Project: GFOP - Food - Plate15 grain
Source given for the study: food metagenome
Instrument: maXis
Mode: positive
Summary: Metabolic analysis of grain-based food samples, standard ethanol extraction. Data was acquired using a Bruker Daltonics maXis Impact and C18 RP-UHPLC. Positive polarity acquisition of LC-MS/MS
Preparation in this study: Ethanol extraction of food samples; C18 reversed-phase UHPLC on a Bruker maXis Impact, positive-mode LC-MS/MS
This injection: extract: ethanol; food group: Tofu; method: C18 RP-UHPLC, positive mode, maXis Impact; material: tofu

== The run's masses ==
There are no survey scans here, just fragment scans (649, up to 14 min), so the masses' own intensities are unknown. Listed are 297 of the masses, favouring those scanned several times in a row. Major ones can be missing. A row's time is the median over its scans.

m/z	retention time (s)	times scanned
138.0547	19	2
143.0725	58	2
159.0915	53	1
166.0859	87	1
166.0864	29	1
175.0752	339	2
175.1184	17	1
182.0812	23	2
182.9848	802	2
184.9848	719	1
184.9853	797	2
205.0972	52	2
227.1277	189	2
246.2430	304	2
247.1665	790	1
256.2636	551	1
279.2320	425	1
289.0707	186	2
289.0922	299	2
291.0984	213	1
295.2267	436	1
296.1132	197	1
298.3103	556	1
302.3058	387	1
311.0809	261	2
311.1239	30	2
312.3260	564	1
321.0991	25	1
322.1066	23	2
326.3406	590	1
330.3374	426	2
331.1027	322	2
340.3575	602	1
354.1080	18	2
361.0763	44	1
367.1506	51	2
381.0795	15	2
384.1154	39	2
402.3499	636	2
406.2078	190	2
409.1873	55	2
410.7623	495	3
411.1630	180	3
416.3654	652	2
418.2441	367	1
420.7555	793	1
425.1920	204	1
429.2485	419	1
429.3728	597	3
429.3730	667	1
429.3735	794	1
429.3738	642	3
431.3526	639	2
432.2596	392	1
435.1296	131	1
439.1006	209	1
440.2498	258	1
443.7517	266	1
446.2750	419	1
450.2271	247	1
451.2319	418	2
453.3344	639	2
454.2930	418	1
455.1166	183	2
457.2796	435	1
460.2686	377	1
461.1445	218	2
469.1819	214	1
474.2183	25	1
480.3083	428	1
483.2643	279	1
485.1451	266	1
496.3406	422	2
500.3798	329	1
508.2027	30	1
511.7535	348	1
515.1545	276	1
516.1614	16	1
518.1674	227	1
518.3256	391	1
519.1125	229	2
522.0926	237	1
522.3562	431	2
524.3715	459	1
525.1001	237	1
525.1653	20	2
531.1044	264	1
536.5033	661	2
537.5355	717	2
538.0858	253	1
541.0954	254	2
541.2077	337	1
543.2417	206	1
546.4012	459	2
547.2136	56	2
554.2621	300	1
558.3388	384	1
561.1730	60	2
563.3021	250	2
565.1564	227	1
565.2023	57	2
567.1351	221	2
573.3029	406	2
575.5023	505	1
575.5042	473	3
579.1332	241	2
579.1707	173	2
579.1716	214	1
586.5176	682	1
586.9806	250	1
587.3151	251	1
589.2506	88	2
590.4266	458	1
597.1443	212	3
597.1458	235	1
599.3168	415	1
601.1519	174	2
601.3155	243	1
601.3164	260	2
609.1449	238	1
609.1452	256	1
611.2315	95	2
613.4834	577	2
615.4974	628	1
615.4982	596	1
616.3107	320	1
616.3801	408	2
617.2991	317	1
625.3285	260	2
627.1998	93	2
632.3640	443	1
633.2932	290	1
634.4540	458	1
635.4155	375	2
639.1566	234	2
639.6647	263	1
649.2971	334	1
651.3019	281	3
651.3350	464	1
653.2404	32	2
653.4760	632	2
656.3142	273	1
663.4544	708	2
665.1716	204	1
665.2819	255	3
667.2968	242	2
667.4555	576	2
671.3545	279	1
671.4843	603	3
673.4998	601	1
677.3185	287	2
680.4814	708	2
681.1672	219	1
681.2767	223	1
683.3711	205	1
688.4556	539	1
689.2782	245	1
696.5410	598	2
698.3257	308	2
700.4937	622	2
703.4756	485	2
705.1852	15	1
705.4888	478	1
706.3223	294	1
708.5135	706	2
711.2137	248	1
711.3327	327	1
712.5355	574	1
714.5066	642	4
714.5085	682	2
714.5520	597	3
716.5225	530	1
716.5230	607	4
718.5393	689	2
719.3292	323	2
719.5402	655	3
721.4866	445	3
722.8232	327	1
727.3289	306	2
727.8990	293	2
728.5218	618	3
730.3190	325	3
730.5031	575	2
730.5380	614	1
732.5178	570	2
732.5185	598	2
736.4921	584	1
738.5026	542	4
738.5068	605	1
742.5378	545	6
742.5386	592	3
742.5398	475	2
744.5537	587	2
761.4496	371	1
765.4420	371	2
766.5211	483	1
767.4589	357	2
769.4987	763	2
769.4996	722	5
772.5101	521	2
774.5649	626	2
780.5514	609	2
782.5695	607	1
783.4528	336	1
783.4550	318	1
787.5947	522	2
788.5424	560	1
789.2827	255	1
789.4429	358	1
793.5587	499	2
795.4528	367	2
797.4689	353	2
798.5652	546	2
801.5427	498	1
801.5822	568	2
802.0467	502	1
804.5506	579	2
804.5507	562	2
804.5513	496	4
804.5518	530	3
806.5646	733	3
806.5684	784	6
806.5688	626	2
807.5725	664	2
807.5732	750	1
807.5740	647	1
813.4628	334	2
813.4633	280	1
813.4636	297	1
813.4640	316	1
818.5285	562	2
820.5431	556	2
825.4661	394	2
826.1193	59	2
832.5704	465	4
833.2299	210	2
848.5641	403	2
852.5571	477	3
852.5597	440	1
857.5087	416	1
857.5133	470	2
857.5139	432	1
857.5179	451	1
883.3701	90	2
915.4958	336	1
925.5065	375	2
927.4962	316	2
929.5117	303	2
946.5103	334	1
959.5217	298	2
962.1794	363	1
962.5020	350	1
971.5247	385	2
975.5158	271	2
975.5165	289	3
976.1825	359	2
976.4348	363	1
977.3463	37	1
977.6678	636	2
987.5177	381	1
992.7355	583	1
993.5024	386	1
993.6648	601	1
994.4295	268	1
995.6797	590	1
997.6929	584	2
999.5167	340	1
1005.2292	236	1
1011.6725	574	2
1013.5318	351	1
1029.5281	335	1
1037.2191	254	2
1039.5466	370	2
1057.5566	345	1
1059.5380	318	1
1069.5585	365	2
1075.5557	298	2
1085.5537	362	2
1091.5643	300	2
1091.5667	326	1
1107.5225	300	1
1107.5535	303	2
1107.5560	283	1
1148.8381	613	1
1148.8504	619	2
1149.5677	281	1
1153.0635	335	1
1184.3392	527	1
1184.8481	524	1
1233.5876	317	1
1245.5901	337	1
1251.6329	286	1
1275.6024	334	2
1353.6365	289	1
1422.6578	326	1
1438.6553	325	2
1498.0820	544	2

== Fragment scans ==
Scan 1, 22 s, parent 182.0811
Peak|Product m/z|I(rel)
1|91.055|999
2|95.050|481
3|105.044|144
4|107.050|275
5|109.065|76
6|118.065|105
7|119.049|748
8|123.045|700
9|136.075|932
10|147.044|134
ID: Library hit: Tyrosine; C9H11NO3; [M+H]+; NC(Cc1ccc(O)cc1)C(=O)O. Compound class: Carboxylic acids and derivatives.
Peak assignments:
  91.055 C7H7+ benzyl/tropylium
  95.050 C6H7O+ from *c1ccc(O)cc1
  107.050 C7H7O+ hydroxybenzyl
  109.065 C7H9O+ from *Cc1ccc(O)cc1
  118.065 C8H8N+
  119.049 C8H7O+
  123.045 C7H7O2+
  136.075 C8H10NO+ tyrosine immonium
  147.044 C9H7O2+

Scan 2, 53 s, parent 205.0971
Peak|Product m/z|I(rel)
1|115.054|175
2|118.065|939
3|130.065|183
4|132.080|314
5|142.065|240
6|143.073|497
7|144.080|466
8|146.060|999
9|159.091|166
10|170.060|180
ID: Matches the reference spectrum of Tryptophan. Formula C11H12N2O2, ion [M+H]+, structure c1cccc2[nH]cc(CC(N)C(=O)O)c12. Class: Organoheterocyclic compounds > Indoles and derivatives.
Peak assignments:
  115.054 C9H7+
  118.065 C8H8N+ from *c1c[nH]c2ccccc12
  130.065 C9H8N+ indolylmethyl (quinolinium)
  132.080 C9H10N+ from *Cc1c[nH]c2ccccc12
  142.065 C10H8N+
  143.073 C10H9N+•
  144.080 C10H10N+
  146.060 C9H8NO+
  159.091 C10H11N2+ tryptophan immonium
  170.060 C11H8NO+

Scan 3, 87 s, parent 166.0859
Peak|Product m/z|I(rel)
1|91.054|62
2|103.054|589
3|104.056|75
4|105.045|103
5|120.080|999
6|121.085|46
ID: Phenylalanine, NC(Cc1ccccc1)C(=O)O; C9H11NO2, [M+H]+. No standard was run. Estimated probability 0.94. Class: Carboxylic acids and derivatives.
Structure candidates for C9H11NO2 [M+H]+, most likely first:
  Phenylalanine, NC(Cc1ccccc1)C(=O)O (0.94)
  other (0.06)
Peak assignments:
  91.054 C7H7+ benzyl/tropylium
  103.054 C8H7+
  120.080 C8H10N+ phenylalanine immonium

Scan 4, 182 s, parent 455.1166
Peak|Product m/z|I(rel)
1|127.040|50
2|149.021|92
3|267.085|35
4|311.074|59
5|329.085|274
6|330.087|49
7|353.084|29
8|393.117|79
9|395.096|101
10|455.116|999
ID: Putatively Licoagroside B (C18H24O12, [M+Na]+): Cc1occc(=O)c1OC1OC(COC(=O)CC(C)(O)CC(=O)O)C(O)C(O)C1O A positional isomer or stereoisomer could give the same spectrum. Class: Lipids and lipid-like molecules / Saccharolipids.
Peak assignments:
  127.040 C6H7O3+
  149.021 C6H6NaO3+
  267.085 C11H16NaO6+
  311.074 C12H16NaO8+
  329.085 C12H18NaO9+
  353.084 C14H18NaO9+
  395.096 C16H20NaO10+
  455.116 C18H24NaO12+ precursor

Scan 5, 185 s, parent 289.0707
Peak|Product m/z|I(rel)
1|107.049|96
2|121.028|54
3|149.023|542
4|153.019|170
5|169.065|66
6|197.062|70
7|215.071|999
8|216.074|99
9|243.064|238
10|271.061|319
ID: [M+H]+ of C15H12O6, probably Dihydrokaempferol, O=C1c2c(O)cc(O)cc2OC(c2ccc(O)cc2)C1O. Estimated probability 0.72. Class: Flavonoids.
Structure candidates for C15H12O6 [M+H]+, most likely first:
  Dihydrokaempferol, O=C1c2c(O)cc(O)cc2OC(c2ccc(O)cc2)C1O (0.72)
  other (0.28)
Peak assignments:
  107.049 C7H7O+
  121.028 C7H5O2+
  149.023 C8H5O3+
  153.019 C7H5O4+
  169.065 C12H9O+
  215.071 C13H11O3+
  271.061 C15H11O5+

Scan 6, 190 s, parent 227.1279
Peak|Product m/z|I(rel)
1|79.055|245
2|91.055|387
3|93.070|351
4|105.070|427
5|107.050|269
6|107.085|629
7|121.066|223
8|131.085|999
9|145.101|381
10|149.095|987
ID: Putatively 12-hydroxyjasmonic acid (C12H18O4, [M+H]+): O=C(O)CC1CCC(=O)C1CC=CCCO. (Lipids and lipid-like molecules > Fatty Acyls).
Peak assignments:
  91.055 C7H7+
  93.070 C7H9+
  105.070 C8H9+
  107.050 C7H7O+
  107.085 C8H11+
  131.085 C10H11+
  145.101 C11H13+
  149.095 C10H13O+

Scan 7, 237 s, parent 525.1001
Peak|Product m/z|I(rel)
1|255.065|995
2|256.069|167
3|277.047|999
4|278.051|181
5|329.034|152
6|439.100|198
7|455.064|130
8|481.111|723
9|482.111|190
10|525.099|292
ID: [M+Na]+ of C24H22O12; probably Malonyldaidzin, O=C(O)CC(=O)OCC1OC(Oc2ccc3c(=O)c(-c4ccc(O)cc4)coc3c2)C(O)C(O)C1O or a near isomer. Estimated probability 0.81.
Structure candidates for C24H22O12 [M+Na]+, most likely first:
  Malonyldaidzin, O=C(O)CC(=O)OCC1OC(Oc2ccc3c(=O)c(-c4ccc(O)cc4)coc3c2)C(O)C(O)C1O (0.42)
  O=C(O)CC(=O)OCC1OC(Oc2cc(O)c3c(=O)c(-c4ccccc4)coc3c2)C(O)C(O)C1O (0.07)
  other (0.51)
Peak assignments:
  255.065 C15H11O4+
  277.047 C15H10NaO4+
  439.100 C21H20NaO9+
  481.111 C23H22NaO10+
  525.099 C24H22NaO12+ precursor

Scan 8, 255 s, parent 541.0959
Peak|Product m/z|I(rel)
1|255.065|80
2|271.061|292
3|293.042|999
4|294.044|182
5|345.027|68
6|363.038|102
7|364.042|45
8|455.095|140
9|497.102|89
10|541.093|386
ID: [M+Na]+ of C24H22O13; probably Malonylgenistin, O=C(O)CC(=O)OCC1OC(Oc2cc(O)c3c(=O)c(-c4ccc(O)cc4)coc3c2)C(O)C(O)C1O or a near isomer. Estimated probability 0.75.
Structure candidates for C24H22O13 [M+Na]+, most likely first:
  Malonylgenistin, O=C(O)CC(=O)OCC1OC(Oc2cc(O)c3c(=O)c(-c4ccc(O)cc4)coc3c2)C(O)C(O)C1O (0.23)
  O=C(O)CC(=O)OCC1OC(Oc2cc(O)c3c(=O)cc(-c4ccc(O)cc4)oc3c2)C(O)C(O)C1O (0.16)
  other (0.61)
Peak assignments:
  255.065 C15H11O4+
  271.061 C15H11O5+
  293.042 C15H10NaO5+
  455.095 C21H20NaO10+
  541.093 C24H22NaO13+ precursor

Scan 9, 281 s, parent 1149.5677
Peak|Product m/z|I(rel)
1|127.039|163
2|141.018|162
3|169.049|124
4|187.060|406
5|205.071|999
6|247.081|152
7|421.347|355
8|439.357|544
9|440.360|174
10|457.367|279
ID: Tentatively CC(=O)OC1C(OC2OC(C)C(O)C(O)C2O)C(C)(C)CC2C3=CCC4C5(C)CCC(OC6OC(C(=O)O)C(O)C(OC7OC(CO)C(O)C7O)C6OC6OC(CO)C(O)C(O)C6O)C(C)(C)C5CCC4(C)C3(C)CC(O)C21CO or a related isomer (C55H88O25, [M+H]+). Estimated probability 0.51.
Peak assignments:
  127.039 C6H7O3+
  141.018 C6H5O4+
  169.049 C8H9O4+
  187.060 C8H11O5+
  205.071 C8H13O6+
  247.081 C10H15O7+
  421.347 C30H45O+
  439.357 C30H47O2+
  457.367 C30H49O3+

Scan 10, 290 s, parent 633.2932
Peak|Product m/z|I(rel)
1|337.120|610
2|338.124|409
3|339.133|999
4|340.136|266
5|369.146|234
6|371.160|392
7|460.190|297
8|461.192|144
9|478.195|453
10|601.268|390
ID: [M+H]+ of C34H40N4O8; best candidate, uncertain: C=CC1=C(C)C(Cc2[nH]c(C3c4[nH]c(CC5NC(=O)C(C)=C5CCO)c(C)c4C(=O)C3C(=O)OC)c(CCC(=O)O)c2C)NC1=O. Estimated probability 0.66. Class: Tetrapyrroles and derivatives.
Structure candidates for C34H40N4O8 [M+H]+, most likely first:
  C=CC1=C(C)C(Cc2[nH]c(C3c4[nH]c(CC5NC(=O)C(C)=C5CCO)c(C)c4C(=O)C3C(=O)OC)c(CCC(=O)O)c2C)NC1=O (0.66)
  other (0.34)
Peak assignments:
  337.120 C22H15N3O+•
  338.124 C16H20NO7+
  339.133 C19H19N2O4+
  369.146 C23H19N3O2+•
  371.160 C20H23N2O5+
  460.190 C31H26NO3+
  478.195 C26H28N3O6+

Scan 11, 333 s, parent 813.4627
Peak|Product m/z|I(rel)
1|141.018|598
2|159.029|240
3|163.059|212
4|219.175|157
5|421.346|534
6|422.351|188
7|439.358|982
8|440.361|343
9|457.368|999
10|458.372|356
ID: Tentatively Kudzusaponin SA1, CC1(C)CC2C3=CCC4C5(C)CCC(OC6OC(C(=O)O)C(O)C(O)C6OC6OC(CO)C(O)C(O)C6O)C(C)(CO)C5CCC4(C)C3(C)CCC2(C)C(O)C1O or a related isomer (C42H68O15, [M+H]+). Estimated probability 0.52.
Structure candidates for C42H68O15 [M+H]+, most likely first:
  Kudzusaponin SA1, CC1(C)CC2C3=CCC4C5(C)CCC(OC6OC(C(=O)O)C(O)C(O)C6OC6OC(CO)C(O)C(O)C6O)C(C)(CO)C5CCC4(C)C3(C)CCC2(C)C(O)C1O (0.35)
  CC1(CO)CCC2(CO)C(O)CC3(C)C(=CCC4C5(C)CCC(OC6OC(C(=O)O)C(O)C(OC7OC(CO)C(O)C(O)C7O)C6O)C(C)(C)C5CCC43C)C2C1 (0.04)
  CC1(CO)CC(O)C2(C)CCC3(C)C(=CCC4C5(C)CCC(OC6OC(C(=O)O)C(O)C(O)C6OC6OC(CO)C(O)C(O)C6O)C(C)(CO)C5CCC43C)C2C1 (0.04)
  other (0.57)
Peak assignments:
  141.018 C6H5O4+
  159.029 C6H7O5+
  163.059 C6H11O5+
  219.175 C15H23O+
  421.346 C30H45O+
  439.358 C30H47O2+
  457.368 C30H49O3+

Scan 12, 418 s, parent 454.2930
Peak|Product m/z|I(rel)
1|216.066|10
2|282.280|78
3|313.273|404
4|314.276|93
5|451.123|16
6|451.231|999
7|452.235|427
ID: Lipid: LPE 16:0 (C21H44NO7P, [M+H]+).
Peak assignments:
  282.280 C18H36NO+
  313.273 C19H37O3+

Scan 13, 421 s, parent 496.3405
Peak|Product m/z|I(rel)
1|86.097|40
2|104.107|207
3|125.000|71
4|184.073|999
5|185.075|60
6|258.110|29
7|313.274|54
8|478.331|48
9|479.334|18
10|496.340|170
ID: Fragments are those of a lysophosphatidylcholine. Mass fits LPC 16:0, C24H50NO7P, as [M+H]+.
Peak assignments:
  86.097 C5H12N+
  104.107 C5H14NO+
  125.000 C2H6O4P+
  184.073 C5H15NO4P+
  313.274 C19H37O3+
  478.331 C24H49NO6P+
  496.340 C24H51NO7P+ precursor

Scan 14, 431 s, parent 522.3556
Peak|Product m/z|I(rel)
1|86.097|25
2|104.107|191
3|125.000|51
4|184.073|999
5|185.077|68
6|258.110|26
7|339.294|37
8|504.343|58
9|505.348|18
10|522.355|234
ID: lysophosphatidylcholine; LPC 18:1; C26H52NO7P; [M+H]+. The chain is known only by its carbons and double bonds.
Peak assignments:
  104.107 C5H14NO+
  125.000 C2H6O4P+
  184.073 C5H15NO4P+
  504.343 C26H51NO6P+
  522.355 C26H53NO7P+ precursor

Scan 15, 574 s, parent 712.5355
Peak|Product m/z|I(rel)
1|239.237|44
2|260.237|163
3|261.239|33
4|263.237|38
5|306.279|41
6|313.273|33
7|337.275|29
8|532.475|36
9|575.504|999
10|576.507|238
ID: A weak lead: HexCer 34:3;O3, C40H73NO9, [M+H]+. Estimated probability 0.69.
Peak assignments:
  239.237 C16H31O+
  260.237 C18H30N+
  306.279 C20H36NO+
  575.504 C37H67O4+

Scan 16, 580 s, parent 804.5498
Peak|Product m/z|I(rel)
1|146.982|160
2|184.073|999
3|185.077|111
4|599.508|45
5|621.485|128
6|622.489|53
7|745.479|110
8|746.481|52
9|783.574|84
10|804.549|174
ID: [M+H]+ of PC 38:7, C46H78NO8P. Estimated probability 0.93.
Peak assignments:
  184.073 C5H15NO4P+
  745.479 C43H70O8P+
  804.549 C46H79NO8P+ precursor

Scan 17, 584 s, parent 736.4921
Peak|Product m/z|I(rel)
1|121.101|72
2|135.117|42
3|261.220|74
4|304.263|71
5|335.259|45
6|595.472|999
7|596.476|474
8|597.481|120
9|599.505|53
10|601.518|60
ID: [M+H]+ of PE 36:6, C41H70NO8P (rule-based lipid annotation).
Peak assignments:
  121.101 C9H13+
  135.117 C10H15+
  304.263 C20H34NO+
  335.259 C21H35O3+
  595.472 C39H63O4+
  599.505 C39H67O4+
  601.518 C39H69O4+

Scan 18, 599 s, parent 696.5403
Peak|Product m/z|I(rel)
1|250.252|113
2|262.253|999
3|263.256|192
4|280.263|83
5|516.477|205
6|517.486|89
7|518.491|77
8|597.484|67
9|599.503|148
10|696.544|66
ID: A weak lead: HexCer 34:3;O2, C40H73NO8, [M+H]+. Estimated probability 0.65.
Peak assignments:
  250.252 C17H32N+
  262.253 C18H32N+
  280.263 C18H34NO+
  516.477 C34H62NO2+
  518.491 C34H64NO2+
  599.503 C39H67O4+
  696.544 C40H74NO8+ precursor

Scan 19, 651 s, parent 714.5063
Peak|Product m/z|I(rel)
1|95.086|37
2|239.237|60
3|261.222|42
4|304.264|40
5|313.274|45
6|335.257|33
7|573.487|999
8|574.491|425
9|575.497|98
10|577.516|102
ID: Fragments are those of a phosphatidylethanolamine. Mass fits PE 34:3, C39H72NO8P, as [M+H]+.
Peak assignments:
  239.237 C16H31O+
  261.222 C18H29O+
  304.264 C20H34NO+
  313.274 C19H37O3+
  573.487 C37H65O4+
  577.516 C37H69O4+

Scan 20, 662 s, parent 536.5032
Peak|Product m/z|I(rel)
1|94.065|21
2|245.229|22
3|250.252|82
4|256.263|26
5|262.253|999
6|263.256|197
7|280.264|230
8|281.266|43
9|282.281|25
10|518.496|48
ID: A weak lead: Cer 34:2;O2, C34H65NO3, [M+H]+. Estimated probability 0.54.
Peak assignments:
  262.253 C18H32N+
  280.264 C18H34NO+

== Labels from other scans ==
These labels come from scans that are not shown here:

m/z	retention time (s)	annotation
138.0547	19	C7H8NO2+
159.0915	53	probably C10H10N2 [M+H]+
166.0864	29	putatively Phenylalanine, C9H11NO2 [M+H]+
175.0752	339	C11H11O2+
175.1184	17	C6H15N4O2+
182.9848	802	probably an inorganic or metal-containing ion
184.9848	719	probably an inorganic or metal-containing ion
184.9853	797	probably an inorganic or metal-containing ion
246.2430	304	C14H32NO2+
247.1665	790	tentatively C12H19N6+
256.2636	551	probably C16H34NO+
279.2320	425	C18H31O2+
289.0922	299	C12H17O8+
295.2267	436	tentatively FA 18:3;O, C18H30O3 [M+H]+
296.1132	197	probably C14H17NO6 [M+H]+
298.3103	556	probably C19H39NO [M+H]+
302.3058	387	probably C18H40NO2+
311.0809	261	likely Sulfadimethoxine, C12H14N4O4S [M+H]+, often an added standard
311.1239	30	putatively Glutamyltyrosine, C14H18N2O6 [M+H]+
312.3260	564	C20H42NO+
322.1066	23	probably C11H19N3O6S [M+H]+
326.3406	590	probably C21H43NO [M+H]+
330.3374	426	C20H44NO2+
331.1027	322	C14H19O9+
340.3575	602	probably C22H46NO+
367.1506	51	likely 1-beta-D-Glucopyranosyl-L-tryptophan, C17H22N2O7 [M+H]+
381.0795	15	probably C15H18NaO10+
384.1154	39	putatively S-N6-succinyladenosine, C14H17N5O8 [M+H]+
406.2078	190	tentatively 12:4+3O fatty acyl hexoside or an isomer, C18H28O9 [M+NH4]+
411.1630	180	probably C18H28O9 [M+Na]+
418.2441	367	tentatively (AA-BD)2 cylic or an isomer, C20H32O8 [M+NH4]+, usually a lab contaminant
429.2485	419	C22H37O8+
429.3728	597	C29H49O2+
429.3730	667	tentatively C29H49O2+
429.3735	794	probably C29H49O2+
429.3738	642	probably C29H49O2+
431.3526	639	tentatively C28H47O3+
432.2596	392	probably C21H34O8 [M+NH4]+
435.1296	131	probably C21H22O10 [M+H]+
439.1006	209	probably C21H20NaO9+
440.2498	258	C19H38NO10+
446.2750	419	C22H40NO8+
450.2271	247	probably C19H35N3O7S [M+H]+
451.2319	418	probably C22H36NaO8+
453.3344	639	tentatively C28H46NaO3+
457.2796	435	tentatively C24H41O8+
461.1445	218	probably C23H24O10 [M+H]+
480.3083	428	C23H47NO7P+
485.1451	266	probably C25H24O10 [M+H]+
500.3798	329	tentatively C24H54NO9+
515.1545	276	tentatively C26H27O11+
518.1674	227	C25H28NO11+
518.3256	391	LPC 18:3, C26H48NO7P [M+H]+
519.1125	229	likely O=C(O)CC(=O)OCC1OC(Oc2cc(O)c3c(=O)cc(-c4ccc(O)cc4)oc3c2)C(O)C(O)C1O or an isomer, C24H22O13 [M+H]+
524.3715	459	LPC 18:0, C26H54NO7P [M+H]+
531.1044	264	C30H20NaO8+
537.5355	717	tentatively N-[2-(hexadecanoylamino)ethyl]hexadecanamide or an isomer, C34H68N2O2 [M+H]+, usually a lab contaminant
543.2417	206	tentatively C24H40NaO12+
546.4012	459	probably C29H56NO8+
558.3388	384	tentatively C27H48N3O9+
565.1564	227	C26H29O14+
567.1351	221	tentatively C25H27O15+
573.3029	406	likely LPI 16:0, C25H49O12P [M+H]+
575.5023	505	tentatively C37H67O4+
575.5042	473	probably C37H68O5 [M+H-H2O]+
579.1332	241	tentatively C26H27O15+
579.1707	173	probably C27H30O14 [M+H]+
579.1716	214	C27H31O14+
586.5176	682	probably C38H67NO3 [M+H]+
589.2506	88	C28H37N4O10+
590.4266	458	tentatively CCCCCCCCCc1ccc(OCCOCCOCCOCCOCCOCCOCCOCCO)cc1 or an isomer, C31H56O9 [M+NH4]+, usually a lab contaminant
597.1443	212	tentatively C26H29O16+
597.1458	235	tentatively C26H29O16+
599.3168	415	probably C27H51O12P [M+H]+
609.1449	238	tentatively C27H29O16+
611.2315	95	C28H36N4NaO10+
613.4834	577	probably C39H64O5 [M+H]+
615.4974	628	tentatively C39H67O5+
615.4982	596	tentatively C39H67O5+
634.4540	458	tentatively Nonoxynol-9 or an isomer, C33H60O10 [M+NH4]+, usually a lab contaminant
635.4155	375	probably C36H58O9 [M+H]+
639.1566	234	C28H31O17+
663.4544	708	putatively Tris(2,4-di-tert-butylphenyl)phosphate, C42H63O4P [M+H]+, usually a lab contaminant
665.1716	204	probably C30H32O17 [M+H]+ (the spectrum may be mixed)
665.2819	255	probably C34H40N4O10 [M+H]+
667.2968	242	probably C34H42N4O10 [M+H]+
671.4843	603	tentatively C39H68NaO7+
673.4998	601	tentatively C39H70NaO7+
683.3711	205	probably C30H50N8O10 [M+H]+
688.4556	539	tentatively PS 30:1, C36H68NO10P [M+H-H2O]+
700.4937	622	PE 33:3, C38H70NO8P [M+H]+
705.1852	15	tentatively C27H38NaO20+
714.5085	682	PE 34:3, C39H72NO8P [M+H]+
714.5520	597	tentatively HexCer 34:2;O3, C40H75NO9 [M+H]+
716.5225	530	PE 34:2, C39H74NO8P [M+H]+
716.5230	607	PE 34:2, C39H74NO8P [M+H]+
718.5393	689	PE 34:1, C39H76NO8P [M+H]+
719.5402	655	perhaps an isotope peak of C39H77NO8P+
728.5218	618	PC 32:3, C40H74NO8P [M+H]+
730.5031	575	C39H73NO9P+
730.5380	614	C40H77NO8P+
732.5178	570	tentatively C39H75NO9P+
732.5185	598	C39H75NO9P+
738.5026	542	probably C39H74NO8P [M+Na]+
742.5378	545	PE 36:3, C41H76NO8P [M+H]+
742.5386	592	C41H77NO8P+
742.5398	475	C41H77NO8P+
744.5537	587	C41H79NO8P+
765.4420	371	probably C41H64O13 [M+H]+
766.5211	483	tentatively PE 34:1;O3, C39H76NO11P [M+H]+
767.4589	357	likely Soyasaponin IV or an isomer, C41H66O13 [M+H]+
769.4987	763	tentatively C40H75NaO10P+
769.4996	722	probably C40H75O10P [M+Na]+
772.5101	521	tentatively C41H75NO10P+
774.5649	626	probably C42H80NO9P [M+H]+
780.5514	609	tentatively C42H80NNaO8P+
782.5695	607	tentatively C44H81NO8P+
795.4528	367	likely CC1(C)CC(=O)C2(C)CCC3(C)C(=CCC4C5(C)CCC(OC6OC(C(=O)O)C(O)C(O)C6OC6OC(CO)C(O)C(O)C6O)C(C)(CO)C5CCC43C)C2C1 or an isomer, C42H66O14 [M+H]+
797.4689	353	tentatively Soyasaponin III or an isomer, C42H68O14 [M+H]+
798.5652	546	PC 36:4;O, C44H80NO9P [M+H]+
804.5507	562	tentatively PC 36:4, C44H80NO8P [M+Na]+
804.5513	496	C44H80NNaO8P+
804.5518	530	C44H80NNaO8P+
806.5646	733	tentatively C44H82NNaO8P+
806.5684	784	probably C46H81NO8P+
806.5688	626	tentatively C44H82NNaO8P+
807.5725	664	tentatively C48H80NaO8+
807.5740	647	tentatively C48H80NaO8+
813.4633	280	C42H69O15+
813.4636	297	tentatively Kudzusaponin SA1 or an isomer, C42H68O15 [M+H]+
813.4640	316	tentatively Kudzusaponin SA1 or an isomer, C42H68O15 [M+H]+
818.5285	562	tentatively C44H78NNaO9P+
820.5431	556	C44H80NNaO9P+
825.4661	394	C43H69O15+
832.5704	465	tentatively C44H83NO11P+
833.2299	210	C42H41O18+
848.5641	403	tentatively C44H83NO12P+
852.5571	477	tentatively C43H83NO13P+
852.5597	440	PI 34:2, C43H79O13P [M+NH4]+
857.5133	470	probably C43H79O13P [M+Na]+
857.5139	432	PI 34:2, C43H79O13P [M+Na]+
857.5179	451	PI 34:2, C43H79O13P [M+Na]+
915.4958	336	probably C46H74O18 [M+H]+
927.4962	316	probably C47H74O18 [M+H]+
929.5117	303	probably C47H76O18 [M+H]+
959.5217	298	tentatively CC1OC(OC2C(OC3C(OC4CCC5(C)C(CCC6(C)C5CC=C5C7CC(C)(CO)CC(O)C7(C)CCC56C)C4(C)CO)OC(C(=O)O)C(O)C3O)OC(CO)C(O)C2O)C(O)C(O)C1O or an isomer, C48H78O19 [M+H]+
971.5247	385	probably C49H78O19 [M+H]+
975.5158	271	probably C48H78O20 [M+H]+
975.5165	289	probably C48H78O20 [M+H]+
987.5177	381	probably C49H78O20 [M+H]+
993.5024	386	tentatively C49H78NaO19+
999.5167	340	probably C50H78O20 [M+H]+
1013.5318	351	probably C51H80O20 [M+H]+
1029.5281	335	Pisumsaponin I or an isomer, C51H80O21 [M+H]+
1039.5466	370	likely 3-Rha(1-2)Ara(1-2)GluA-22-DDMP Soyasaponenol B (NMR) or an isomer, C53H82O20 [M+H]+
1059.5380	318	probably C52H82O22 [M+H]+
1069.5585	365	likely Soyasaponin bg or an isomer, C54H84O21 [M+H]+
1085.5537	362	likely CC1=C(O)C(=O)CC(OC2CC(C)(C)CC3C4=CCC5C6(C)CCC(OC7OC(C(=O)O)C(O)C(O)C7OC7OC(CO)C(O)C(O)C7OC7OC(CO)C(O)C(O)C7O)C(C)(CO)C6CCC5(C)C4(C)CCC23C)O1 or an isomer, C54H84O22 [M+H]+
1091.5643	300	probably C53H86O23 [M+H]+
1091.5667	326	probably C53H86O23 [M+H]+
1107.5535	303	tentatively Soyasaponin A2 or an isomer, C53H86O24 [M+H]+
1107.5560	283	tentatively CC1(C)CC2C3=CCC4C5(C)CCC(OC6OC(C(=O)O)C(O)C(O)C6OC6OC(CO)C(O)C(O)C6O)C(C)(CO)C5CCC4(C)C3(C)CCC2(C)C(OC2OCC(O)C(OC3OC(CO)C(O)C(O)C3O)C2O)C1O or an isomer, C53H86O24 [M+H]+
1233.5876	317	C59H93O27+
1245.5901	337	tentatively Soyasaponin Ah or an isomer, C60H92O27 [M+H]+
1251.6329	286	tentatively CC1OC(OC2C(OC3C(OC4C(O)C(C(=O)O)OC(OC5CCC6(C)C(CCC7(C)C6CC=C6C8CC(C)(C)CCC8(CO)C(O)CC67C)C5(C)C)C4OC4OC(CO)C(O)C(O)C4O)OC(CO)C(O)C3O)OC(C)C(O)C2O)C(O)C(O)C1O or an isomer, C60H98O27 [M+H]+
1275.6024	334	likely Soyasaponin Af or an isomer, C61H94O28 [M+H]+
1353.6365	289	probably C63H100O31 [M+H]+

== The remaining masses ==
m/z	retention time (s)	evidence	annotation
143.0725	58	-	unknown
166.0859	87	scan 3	Phenylalanine, C9H11NO2 [M+H]+
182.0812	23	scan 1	putatively Tyrosine, C9H11NO3 [M+H]+
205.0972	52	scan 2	putatively Tryptophan, C11H12N2O2 [M+H]+
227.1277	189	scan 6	putatively 12-hydroxyjasmonic acid, C12H18O4 [M+H]+
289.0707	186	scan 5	likely Dihydrokaempferol, C15H12O6 [M+H]+
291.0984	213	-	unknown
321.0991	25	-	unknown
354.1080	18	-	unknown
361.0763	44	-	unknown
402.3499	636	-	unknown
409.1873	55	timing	probably [2M+H]+ of the molecule that gives 205.0972 (putatively Tryptophan)
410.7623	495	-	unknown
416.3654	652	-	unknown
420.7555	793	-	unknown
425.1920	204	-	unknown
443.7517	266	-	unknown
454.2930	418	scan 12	LPE 16:0, C21H44NO7P [M+H]+
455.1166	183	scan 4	putatively Licoagroside B or an isomer, C18H24O12 [M+Na]+
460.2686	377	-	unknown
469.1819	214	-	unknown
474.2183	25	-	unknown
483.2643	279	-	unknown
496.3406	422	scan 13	LPC 16:0, C24H50NO7P [M+H]+
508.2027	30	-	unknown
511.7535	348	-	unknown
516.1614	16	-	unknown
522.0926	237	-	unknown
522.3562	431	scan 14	LPC 18:1, C26H52NO7P [M+H]+
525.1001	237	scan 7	likely Malonyldaidzin or an isomer, C24H22O12 [M+Na]+
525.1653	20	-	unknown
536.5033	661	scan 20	tentatively Cer 34:2;O2, C34H65NO3 [M+H]+
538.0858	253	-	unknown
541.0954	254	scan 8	likely Malonylgenistin or an isomer, C24H22O13 [M+Na]+
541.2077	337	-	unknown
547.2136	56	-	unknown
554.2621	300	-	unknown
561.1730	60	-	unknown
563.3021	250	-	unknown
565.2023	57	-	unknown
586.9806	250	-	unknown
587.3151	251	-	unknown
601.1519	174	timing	probably [M+Na]+ of the molecule that gives 579.1707 (C27H30O14)
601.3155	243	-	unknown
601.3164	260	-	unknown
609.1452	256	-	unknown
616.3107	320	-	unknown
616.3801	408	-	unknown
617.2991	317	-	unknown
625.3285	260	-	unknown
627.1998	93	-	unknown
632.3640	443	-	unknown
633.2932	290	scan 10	tentatively C=CC1=C(C)C(Cc2[nH]c(C3c4[nH]c(CC5NC(=O)C(C)=C5CCO)c(C)c4C(=O)C3C(=O)OC)c(CCC(=O)O)c2C)NC1=O, C34H40N4O8 [M+H]+
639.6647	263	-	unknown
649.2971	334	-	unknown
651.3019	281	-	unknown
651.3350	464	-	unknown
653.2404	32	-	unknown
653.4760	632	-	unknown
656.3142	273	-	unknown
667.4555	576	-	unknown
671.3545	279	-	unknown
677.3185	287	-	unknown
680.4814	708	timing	probably [M+NH4]+ of the molecule that gives 663.4544 (putatively Tris(2,4-di-tert-butylphenyl)phosphate), usually a lab contaminant
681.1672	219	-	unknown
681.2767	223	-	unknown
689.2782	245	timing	probably [M+Na]+ of the molecule that gives 667.2968 (C34H42N4O10)
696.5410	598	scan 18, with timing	tentatively HexCer 34:3;O2, C40H73NO8 [M+H]+, though it may just be [M+H-H2O]+ of the molecule that gives 714.5520 (tentatively HexCer 34:2;O3)
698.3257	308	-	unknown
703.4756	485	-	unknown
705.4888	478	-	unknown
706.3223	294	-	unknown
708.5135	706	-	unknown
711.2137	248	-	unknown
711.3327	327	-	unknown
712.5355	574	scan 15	tentatively HexCer 34:3;O3, C40H73NO9 [M+H]+
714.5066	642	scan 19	PE 34:3, C39H72NO8P [M+H]+
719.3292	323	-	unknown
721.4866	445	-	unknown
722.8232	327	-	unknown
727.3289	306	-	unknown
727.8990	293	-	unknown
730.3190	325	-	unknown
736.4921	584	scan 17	PE 36:6, C41H70NO8P [M+H]+
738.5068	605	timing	probably [M+Na]+ of the molecule that gives 716.5230 (PE 34:2)
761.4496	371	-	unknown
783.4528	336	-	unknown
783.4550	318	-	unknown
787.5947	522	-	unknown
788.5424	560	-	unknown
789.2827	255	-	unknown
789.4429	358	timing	probably [M+Na]+ of the molecule that gives 767.4589 (likely Soyasaponin IV or an isomer)
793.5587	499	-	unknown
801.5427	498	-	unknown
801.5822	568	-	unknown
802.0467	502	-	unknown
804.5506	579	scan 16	PC 38:7, C46H78NO8P [M+H]+
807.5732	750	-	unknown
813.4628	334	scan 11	tentatively Kudzusaponin SA1 or an isomer, C42H68O15 [M+H]+
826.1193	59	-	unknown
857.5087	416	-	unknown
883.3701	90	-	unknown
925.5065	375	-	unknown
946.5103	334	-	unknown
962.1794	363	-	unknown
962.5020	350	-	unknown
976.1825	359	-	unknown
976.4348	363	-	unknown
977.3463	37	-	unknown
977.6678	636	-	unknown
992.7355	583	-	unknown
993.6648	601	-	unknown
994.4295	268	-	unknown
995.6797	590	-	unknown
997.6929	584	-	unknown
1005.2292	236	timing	probably [2M+H]+ of the molecule that gives 525.1001 (likely Malonyldaidzin or an isomer)
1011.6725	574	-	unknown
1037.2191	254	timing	probably [2M+H]+ of the molecule that gives 541.0954 (likely Malonylgenistin or an isomer)
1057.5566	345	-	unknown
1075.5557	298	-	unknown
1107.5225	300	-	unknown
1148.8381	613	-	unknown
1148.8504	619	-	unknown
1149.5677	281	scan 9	tentatively CC(=O)OC1C(OC2OC(C)C(O)C(O)C2O)C(C)(C)CC2C3=CCC4C5(C)CCC(OC6OC(C(=O)O)C(O)C(OC7OC(CO)C(O)C7O)C6OC6OC(CO)C(O)C(O)C6O)C(C)(C)C5CCC4(C)C3(C)CC(O)C21CO or an isomer, C55H88O25 [M+H]+
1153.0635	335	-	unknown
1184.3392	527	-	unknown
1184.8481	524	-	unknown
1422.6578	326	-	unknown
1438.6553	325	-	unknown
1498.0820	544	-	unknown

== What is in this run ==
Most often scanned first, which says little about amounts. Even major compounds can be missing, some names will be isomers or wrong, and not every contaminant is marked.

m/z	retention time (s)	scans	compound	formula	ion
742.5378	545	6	PE 36:3	C41H76NO8P	[M+H]+
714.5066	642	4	PE 34:3	C39H72NO8P	[M+H]+
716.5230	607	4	PE 34:2	C39H74NO8P	[M+H]+
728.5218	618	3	PC 32:3	C40H74NO8P	[M+H]+
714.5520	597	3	tentatively HexCer 34:2;O3	C40H75NO9	[M+H]+
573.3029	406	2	likely LPI 16:0	C25H49O12P	[M+H]+
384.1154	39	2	putatively S-N6-succinyladenosine	C14H17N5O8	[M+H]+
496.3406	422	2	LPC 16:0	C24H50NO7P	[M+H]+
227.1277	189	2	putatively 12-hydroxyjasmonic acid	C12H18O4	[M+H]+
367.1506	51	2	likely 1-beta-D-Glucopyranosyl-L-tryptophan	C17H22N2O7	[M+H]+
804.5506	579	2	PC 38:7	C46H78NO8P	[M+H]+
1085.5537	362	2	likely CC1=C(O)C(=O)CC(OC2CC(C)(C)CC3C4=CCC5C6(C)CCC(OC7OC(C(=O)O)C(O)C(O)C7OC7OC(CO)C(O)C(O)C7OC7OC(CO)C(O)C(O)C7O)C(C)(CO)C6CCC5(C)C4(C)CCC23C)O1 or an isomer	C54H84O22	[M+H]+
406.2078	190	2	tentatively 12:4+3O fatty acyl hexoside or an isomer	C18H28O9	[M+NH4]+
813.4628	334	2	tentatively Kudzusaponin SA1 or an isomer	C42H68O15	[M+H]+
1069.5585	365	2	likely Soyasaponin bg or an isomer	C54H84O21	[M+H]+
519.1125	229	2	likely O=C(O)CC(=O)OCC1OC(Oc2cc(O)c3c(=O)cc(-c4ccc(O)cc4)oc3c2)C(O)C(O)C1O or an isomer	C24H22O13	[M+H]+
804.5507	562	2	tentatively PC 36:4	C44H80NO8P	[M+Na]+
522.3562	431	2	LPC 18:1	C26H52NO7P	[M+H]+
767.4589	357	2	likely Soyasaponin IV or an isomer	C41H66O13	[M+H]+
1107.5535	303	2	tentatively Soyasaponin A2 or an isomer	C53H86O24	[M+H]+
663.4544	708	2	putatively Tris(2,4-di-tert-butylphenyl)phosphate, usually a lab contaminant	C42H63O4P	[M+H]+
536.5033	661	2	tentatively Cer 34:2;O2	C34H65NO3	[M+H]+
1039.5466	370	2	likely 3-Rha(1-2)Ara(1-2)GluA-22-DDMP Soyasaponenol B (NMR) or an isomer	C53H82O20	[M+H]+
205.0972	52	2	putatively Tryptophan	C11H12N2O2	[M+H]+
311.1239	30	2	putatively Glutamyltyrosine	C14H18N2O6	[M+H]+
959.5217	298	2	tentatively CC1OC(OC2C(OC3C(OC4CCC5(C)C(CCC6(C)C5CC=C5C7CC(C)(CO)CC(O)C7(C)CCC56C)C4(C)CO)OC(C(=O)O)C(O)C3O)OC(CO)C(O)C2O)C(O)C(O)C1O or an isomer	C48H78O19	[M+H]+
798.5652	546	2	PC 36:4;O	C44H80NO9P	[M+H]+
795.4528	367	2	likely CC1(C)CC(=O)C2(C)CCC3(C)C(=CCC4C5(C)CCC(OC6OC(C(=O)O)C(O)C(O)C6OC6OC(CO)C(O)C(O)C6O)C(C)(CO)C5CCC43C)C2C1 or an isomer	C42H66O14	[M+H]+
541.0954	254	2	likely Malonylgenistin or an isomer	C24H22O13	[M+Na]+
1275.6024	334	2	likely Soyasaponin Af or an isomer	C61H94O28	[M+H]+
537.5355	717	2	tentatively N-[2-(hexadecanoylamino)ethyl]hexadecanamide or an isomer, usually a lab contaminant	C34H68N2O2	[M+H]+
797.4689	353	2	tentatively Soyasaponin III or an isomer	C42H68O14	[M+H]+
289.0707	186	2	likely Dihydrokaempferol	C15H12O6	[M+H]+
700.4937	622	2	PE 33:3	C38H70NO8P	[M+H]+
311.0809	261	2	likely Sulfadimethoxine, often an added standard	C12H14N4O4S	[M+H]+
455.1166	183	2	putatively Licoagroside B or an isomer	C18H24O12	[M+Na]+
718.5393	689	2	PE 34:1	C39H76NO8P	[M+H]+
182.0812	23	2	putatively Tyrosine	C9H11NO3	[M+H]+
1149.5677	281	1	tentatively CC(=O)OC1C(OC2OC(C)C(O)C(O)C2O)C(C)(C)CC2C3=CCC4C5(C)CCC(OC6OC(C(=O)O)C(O)C(OC7OC(CO)C(O)C7O)C6OC6OC(CO)C(O)C(O)C6O)C(C)(C)C5CCC4(C)C3(C)CC(O)C21CO or an isomer	C55H88O25	[M+H]+
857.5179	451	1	PI 34:2	C43H79O13P	[M+Na]+
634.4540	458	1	tentatively Nonoxynol-9 or an isomer, usually a lab contaminant	C33H60O10	[M+NH4]+
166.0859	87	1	Phenylalanine	C9H11NO2	[M+H]+
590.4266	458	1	tentatively CCCCCCCCCc1ccc(OCCOCCOCCOCCOCCOCCOCCOCCO)cc1 or an isomer, usually a lab contaminant	C31H56O9	[M+NH4]+
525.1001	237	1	likely Malonyldaidzin or an isomer	C24H22O12	[M+Na]+
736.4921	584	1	PE 36:6	C41H70NO8P	[M+H]+
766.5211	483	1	tentatively PE 34:1;O3	C39H76NO11P	[M+H]+
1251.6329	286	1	tentatively CC1OC(OC2C(OC3C(OC4C(O)C(C(=O)O)OC(OC5CCC6(C)C(CCC7(C)C6CC=C6C8CC(C)(C)CCC8(CO)C(O)CC67C)C5(C)C)C4OC4OC(CO)C(O)C(O)C4O)OC(CO)C(O)C3O)OC(C)C(O)C2O)C(O)C(O)C1O or an isomer	C60H98O27	[M+H]+
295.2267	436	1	tentatively FA 18:3;O	C18H30O3	[M+H]+
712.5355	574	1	tentatively HexCer 34:3;O3	C40H73NO9	[M+H]+
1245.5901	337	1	tentatively Soyasaponin Ah or an isomer	C60H92O27	[M+H]+
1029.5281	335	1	Pisumsaponin I or an isomer	C51H80O21	[M+H]+
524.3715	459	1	LPC 18:0	C26H54NO7P	[M+H]+
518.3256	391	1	LPC 18:3	C26H48NO7P	[M+H]+
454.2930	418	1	LPE 16:0	C21H44NO7P	[M+H]+
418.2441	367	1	tentatively (AA-BD)2 cylic or an isomer, usually a lab contaminant	C20H32O8	[M+NH4]+
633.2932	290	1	tentatively C=CC1=C(C)C(Cc2[nH]c(C3c4[nH]c(CC5NC(=O)C(C)=C5CCO)c(C)c4C(=O)C3C(=O)OC)c(CCC(=O)O)c2C)NC1=O	C34H40N4O8	[M+H]+
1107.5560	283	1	tentatively CC1(C)CC2C3=CCC4C5(C)CCC(OC6OC(C(=O)O)C(O)C(O)C6OC6OC(CO)C(O)C(O)C6O)C(C)(CO)C5CCC4(C)C3(C)CCC2(C)C(OC2OCC(O)C(OC3OC(CO)C(O)C(O)C3O)C2O)C1O or an isomer	C53H86O24	[M+H]+
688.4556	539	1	tentatively PS 30:1	C36H68NO10P	[M+H-H2O]+